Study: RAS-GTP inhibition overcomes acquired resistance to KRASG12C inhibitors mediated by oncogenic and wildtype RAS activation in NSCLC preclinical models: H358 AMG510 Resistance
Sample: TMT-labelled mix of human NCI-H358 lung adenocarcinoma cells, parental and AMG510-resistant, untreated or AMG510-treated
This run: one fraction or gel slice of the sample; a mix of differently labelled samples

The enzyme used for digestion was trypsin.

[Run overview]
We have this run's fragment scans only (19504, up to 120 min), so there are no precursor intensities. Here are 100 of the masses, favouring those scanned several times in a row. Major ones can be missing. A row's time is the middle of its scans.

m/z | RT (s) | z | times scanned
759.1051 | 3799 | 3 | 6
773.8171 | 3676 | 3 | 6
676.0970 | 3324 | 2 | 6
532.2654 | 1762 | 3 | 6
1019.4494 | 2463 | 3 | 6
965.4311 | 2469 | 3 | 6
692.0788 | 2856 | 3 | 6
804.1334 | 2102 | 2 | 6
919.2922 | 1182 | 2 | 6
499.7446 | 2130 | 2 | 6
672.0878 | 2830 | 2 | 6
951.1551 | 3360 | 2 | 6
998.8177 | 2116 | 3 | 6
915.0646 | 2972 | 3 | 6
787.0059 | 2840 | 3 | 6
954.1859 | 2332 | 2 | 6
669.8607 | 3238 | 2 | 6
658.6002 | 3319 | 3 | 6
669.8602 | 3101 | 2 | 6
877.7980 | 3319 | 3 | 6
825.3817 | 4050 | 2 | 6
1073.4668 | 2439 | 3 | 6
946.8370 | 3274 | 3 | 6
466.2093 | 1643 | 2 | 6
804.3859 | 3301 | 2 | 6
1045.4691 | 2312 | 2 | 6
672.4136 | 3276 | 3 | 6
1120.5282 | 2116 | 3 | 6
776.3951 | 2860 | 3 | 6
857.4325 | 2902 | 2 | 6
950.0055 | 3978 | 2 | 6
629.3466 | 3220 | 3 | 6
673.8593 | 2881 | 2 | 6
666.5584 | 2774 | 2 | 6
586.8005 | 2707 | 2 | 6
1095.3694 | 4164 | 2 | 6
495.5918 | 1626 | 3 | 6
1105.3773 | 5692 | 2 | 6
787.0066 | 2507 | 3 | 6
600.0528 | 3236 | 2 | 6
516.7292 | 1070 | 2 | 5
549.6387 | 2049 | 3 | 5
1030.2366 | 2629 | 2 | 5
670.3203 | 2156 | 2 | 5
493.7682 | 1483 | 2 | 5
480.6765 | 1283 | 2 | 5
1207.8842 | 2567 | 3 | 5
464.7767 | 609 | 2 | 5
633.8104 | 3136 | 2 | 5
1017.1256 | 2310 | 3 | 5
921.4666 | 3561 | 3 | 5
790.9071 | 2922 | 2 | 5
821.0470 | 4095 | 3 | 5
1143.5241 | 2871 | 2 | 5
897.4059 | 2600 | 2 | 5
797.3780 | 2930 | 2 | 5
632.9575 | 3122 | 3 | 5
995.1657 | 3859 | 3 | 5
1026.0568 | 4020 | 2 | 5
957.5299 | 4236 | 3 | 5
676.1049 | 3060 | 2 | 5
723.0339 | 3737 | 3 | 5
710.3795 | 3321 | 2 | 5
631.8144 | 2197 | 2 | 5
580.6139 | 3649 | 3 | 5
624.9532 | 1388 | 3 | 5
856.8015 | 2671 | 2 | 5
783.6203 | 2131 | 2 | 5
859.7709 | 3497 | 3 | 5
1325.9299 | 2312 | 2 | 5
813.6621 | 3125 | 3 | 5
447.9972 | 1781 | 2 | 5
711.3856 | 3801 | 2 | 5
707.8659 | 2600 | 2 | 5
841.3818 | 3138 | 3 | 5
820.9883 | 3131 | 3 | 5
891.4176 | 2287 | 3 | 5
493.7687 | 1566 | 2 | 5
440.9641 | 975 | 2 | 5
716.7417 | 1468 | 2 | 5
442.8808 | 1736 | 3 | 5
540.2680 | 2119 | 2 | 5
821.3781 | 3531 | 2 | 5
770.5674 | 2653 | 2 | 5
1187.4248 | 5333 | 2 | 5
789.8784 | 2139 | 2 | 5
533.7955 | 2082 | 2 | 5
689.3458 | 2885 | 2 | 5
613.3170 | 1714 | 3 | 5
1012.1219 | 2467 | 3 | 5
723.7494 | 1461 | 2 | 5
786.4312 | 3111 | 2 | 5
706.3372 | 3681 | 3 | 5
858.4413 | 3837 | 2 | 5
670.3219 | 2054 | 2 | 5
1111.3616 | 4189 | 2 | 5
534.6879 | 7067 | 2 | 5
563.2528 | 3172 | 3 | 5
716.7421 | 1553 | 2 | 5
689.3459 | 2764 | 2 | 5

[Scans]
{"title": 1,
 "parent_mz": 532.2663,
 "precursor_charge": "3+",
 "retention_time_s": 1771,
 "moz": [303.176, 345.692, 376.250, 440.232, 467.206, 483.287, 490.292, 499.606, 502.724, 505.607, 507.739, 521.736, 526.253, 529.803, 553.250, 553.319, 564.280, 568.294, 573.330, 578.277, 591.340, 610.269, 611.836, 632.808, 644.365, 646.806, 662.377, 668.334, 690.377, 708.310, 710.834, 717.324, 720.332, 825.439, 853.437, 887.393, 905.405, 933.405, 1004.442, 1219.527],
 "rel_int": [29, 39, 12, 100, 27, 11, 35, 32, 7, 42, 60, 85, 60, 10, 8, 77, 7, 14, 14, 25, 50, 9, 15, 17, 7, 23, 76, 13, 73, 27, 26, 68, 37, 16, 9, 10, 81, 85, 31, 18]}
Annotation: y2 = 303.18, y3 = 440.23, y4 = 553.32, y5 = 690.38, y5^2 = 345.69, y6 = 933.41, y6^2 = 467.21, y7 = 1004.44, y7^2 = 502.72, y8^2 = 553.25, y9 = 1219.53, y9^2 = 610.27, b1 = 376.25, b2 = 490.29, b3 = 591.34, b4 = 662.38, b5 = 905.41, b6^2 = 521.74, b7^2 = 578.28, b8^2 = 646.81, b9^2 = 710.83, b3-18 = 573.33, b4-18 = 644.37, b5-18 = 887.39, parent-98^3 = 499.61
ID: (tmtpro)-ANTAY(ph)HLHQR - 99%

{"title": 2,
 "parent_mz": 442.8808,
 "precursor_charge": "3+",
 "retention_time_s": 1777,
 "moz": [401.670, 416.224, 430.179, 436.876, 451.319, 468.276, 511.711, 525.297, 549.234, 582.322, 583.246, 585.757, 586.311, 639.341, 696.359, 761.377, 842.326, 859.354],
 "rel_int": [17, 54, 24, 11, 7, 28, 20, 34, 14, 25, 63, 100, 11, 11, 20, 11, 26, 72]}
Annotation: y7^2 = 401.67, y8 = 859.35, y8^2 = 430.18, b1 = 468.28, b2 = 525.30, b3 = 582.32, b4 = 639.34, b5 = 696.36, y8-17 = 842.33, parent-18^3 = 436.88
ID: (tmtpro)-YGGGGY(ph)GRR - 99%

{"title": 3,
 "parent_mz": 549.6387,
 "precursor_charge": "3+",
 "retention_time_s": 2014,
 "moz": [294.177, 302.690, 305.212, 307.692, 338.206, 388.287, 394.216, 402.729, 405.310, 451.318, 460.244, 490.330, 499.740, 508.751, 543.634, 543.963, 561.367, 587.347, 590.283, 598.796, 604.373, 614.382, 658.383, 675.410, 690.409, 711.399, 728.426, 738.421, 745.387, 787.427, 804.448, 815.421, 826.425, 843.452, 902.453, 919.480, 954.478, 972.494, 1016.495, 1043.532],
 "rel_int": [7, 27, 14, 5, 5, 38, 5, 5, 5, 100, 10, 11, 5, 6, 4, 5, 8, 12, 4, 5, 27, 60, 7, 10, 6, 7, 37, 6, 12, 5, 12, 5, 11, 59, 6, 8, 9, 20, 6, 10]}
Annotation: y1 = 451.32, y2 = 614.38, y2^2 = 307.69, y3 = 728.43, y4 = 843.45, y5 = 972.49, y6 = 1043.53, y7^2 = 738.42, b3 = 604.37, b3^2 = 302.69, b4 = 675.41, b4^2 = 338.21, b5 = 804.45, b5^2 = 402.73, b6 = 919.48, b6^2 = 460.24, b8^2 = 598.80, y3-17 = 711.40, y4-17 = 826.43, y5-18 = 954.48, b3-17 = 587.35, b3-17^2 = 294.18, b4-17 = 658.38, b5-17 = 787.43, b5-17^2 = 394.22, b6-17 = 902.45, b7-17 = 1016.50, b7-17^2 = 508.75, b8-17^2 = 590.28, parent-18^3 = 543.63, parent-17^3 = 543.96, int GK(tmtpro) = 490.33, int GK(tmtpro)A = 561.37, int GK(tmtpro)AE = 690.41, whole tag = 305.21
ID: NGK(tmtpro)AEDNYK(tmtpro) - 99%

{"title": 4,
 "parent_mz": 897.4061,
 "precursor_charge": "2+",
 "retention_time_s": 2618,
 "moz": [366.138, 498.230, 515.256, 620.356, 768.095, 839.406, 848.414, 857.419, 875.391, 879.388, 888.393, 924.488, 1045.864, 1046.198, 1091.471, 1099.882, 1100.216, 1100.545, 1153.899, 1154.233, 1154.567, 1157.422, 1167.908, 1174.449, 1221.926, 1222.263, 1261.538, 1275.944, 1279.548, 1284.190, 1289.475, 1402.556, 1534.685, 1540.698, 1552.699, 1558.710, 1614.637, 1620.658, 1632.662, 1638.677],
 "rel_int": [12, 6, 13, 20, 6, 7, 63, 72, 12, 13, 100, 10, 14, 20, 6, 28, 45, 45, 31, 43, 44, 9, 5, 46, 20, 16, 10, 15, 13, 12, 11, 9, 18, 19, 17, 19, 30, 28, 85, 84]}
Annotation: y4 = 515.26, y9 = 1174.45, y10 = 1289.48, y11 = 1402.56, b3 = 620.36, b6 = 1091.47, b8 = 1279.55, y4-17 = 498.23, y9-17 = 1157.42, b8-18 = 1261.54, parent-98^2 = 848.41, parent-18^2 = 888.39
ID: (tmtpro)-SLDNNY(ph)STPNER - 90%

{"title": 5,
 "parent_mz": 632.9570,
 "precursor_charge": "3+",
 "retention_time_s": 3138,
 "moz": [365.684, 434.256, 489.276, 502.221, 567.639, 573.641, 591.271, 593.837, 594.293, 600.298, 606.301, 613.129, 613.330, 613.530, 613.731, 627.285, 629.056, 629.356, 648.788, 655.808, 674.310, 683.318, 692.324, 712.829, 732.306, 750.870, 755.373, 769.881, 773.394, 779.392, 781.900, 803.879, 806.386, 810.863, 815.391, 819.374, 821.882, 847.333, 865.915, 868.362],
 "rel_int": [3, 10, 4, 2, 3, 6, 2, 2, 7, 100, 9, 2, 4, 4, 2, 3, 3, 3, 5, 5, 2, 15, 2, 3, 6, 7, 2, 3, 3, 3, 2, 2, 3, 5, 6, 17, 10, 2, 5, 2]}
Annotation: y4 = 489.28, y6 = 847.33, y7^2 = 502.22, y11^2 = 732.31, b1 = 434.26, y9-18^2 = 591.27, y11-98^2 = 683.32, b8-98^2 = 655.81, b9-98^2 = 712.83, parent-98^3 = 600.30, parent-17^3 = 627.29
ID: (tmtpro)-EPS(ph)PVRY(ph)DNLSR - 90%

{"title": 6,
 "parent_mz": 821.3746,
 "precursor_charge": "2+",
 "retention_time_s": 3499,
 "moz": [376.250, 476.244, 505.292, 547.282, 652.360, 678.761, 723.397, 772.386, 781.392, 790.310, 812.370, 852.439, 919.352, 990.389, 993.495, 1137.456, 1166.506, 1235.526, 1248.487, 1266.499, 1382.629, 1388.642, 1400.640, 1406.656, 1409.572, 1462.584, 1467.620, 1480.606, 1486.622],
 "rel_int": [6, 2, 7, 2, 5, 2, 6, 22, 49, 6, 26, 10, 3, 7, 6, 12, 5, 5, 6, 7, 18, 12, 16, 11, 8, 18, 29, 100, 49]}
Annotation: y4 = 476.24, y5 = 547.28, y6 = 790.31, y7 = 919.35, y8 = 990.39, y9 = 1137.46, y10 = 1266.50, b1 = 376.25, b2 = 505.29, b3 = 652.36, b4 = 723.40, b5 = 852.44, b7 = 1166.51, b10 = 1467.62, y10-18 = 1248.49, b8-18 = 1235.53, parent-98^2 = 772.39, parent-18^2 = 812.37
ID: (tmtpro)-AEFAEY(ph)ASVDR - 99%

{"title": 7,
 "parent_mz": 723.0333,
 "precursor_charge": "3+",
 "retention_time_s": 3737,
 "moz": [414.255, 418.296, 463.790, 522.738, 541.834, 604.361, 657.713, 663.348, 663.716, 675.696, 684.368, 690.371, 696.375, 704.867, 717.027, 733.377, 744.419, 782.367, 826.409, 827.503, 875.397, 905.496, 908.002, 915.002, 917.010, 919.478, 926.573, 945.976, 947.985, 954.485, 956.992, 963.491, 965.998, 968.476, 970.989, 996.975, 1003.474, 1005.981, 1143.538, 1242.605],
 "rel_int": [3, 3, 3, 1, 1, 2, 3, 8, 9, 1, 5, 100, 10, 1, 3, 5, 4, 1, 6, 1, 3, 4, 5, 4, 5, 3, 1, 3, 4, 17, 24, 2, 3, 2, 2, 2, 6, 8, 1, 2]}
Annotation: y4 = 827.50, y4^2 = 414.26, y5 = 926.57, y5^2 = 463.79, y7^2 = 541.83, y8^2 = 663.35, y10^2 = 782.37, y12^2 = 875.40, b1 = 418.30, b3 = 604.36, b11^2 = 968.48, y9-98^2 = 704.87, y10-98^2 = 733.38, y12-98^2 = 826.41, b5-98 = 744.42, b8-98 = 1143.54, b9-98 = 1242.61, parent-98^3 = 690.37, parent-18^3 = 717.03
ID: (tmtpro)-IGEGT(ph)Y(ph)GVVYK(tmtpro)GR - 99%

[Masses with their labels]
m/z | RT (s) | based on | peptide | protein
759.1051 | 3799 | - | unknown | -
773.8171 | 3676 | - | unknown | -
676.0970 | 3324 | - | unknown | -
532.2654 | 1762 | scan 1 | (tmtpro)-ANTAY(ph)HLHQR | ERBIN
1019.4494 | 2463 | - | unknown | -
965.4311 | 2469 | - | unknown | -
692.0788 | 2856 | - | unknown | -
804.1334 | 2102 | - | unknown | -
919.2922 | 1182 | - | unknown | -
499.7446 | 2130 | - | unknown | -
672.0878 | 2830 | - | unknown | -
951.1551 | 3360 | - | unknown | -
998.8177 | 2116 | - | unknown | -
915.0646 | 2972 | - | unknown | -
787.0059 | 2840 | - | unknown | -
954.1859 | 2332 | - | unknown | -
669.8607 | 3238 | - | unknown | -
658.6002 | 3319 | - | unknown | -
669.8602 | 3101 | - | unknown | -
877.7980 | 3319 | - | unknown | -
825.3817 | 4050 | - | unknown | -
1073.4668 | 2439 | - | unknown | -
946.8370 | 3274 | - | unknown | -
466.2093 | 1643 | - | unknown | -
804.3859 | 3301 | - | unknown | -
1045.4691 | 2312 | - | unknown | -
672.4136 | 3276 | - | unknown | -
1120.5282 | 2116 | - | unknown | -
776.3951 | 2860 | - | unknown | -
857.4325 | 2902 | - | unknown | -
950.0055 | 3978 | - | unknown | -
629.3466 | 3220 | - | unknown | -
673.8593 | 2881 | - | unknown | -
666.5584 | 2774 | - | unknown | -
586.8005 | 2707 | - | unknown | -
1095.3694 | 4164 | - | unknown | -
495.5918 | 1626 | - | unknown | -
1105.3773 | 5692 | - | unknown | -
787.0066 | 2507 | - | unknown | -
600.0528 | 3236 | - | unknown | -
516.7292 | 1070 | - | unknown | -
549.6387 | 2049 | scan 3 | NGK(tmtpro)AEDNYK(tmtpro) | -
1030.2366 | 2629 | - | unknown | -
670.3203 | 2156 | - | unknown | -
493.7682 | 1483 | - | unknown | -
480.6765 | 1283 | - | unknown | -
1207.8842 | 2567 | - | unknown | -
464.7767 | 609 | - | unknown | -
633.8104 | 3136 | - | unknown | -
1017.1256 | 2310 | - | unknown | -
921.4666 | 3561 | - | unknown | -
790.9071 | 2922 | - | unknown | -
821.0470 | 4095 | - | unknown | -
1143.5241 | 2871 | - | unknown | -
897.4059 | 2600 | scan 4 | (tmtpro)-SLDNNY(ph)STPNER | CTNND1
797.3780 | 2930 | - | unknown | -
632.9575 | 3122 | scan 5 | (tmtpro)-EPS(ph)PVRY(ph)DNLSR | ZDHHC5 (or a close relative)
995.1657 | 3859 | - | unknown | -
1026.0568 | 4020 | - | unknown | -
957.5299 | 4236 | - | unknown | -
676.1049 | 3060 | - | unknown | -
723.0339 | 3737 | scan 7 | (tmtpro)-IGEGT(ph)Y(ph)GVVYK(tmtpro)GR | CDK1
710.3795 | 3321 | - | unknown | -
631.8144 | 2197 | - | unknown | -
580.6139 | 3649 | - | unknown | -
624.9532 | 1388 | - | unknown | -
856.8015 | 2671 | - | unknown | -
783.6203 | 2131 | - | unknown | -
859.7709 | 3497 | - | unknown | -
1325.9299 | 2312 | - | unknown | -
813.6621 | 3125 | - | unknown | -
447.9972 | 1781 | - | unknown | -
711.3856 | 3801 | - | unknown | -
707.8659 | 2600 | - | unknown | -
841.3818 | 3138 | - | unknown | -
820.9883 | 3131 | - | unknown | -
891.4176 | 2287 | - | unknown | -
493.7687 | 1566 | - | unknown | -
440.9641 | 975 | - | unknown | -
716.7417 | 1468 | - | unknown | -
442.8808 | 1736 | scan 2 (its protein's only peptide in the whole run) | (tmtpro)-YGGGGY(ph)GRR | SRSF2 (rests on one peptide)
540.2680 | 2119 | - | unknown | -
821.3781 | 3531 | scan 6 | (tmtpro)-AEFAEY(ph)ASVDR | PAG1
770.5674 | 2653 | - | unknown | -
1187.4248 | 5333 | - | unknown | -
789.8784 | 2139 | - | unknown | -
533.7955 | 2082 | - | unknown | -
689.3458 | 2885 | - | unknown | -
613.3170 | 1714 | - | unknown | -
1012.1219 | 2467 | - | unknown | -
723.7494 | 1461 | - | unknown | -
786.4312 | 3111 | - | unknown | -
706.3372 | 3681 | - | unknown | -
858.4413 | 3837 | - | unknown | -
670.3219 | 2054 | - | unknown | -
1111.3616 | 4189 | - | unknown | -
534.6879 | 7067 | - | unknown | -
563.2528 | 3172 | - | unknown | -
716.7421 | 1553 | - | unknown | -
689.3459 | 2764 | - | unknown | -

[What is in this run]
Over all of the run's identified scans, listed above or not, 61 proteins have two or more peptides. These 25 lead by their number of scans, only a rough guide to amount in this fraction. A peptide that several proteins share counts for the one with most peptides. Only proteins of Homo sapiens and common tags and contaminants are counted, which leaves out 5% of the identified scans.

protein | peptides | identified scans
Catenin delta-1 (CTNND1, O60716) | 13 | 61
Tyrosine-protein kinase Lyn (LYN, P07948) | 5 | 23
Focal adhesion kinase 1 (PTK2, Q05397) | 2 | 20
Cyclin-dependent kinase 1 (CDK1, P06493) | 3 | 19
Glycogen synthase kinase-3 beta (GSK3B, P49841) (or a close relative) | 2 | 17
Erbin (ERBIN, Q96RT1) | 5 | 15
Tyrosine-protein kinase Fyn (FYN, P06241) | 6 | 14
SH2 domain-containing adapter protein B (SHB, Q15464) | 5 | 14
Phosphoprotein associated with glycosphingolipid-enriched microdomains 1 (PAG1, Q9NWQ8) | 5 | 14
Insulin-like growth factor 1 receptor (IGF1R, P08069) | 3 | 13
Plakophilin-3 (PKP3, Q9Y446) | 4 | 12
Hepatocyte growth factor receptor (MET, P08581) | 2 | 12
Isoform B of Membrane cofactor protein (CD46, P15529-2) (or a close relative) | 2 | 12
Plakophilin-4 (PKP4, Q99569) | 6 | 11
Plakophilin-2 (PKP2, Q99959) | 5 | 11
Lipolysis-stimulated lipoprotein receptor (LSR, Q86X29) | 2 | 11
RNA-binding motif protein, X chromosome (RBMX, P38159) | 7 | 8
Partitioning defective 3 homolog (PARD3, Q8TEW0) | 5 | 8
Palmitoyltransferase ZDHHC5 (ZDHHC5, Q9C0B5) | 4 | 8
Tyrosine-protein phosphatase non-receptor type 11 (PTPN11, Q06124) | 3 | 8
Pituitary tumor-transforming gene 1 protein-interacting protein (PTTG1IP, P53801) | 2 | 7
Desmoglein-2 (DSG2, Q14126) | 2 | 7
GRB2-associated-binding protein 1 (GAB1, Q13480) | 5 | 6
Tight junction protein 2 (TJP2, Q9UDY2) | 4 | 6
Caveolin-1 (CAV1, Q03135) | 3 | 6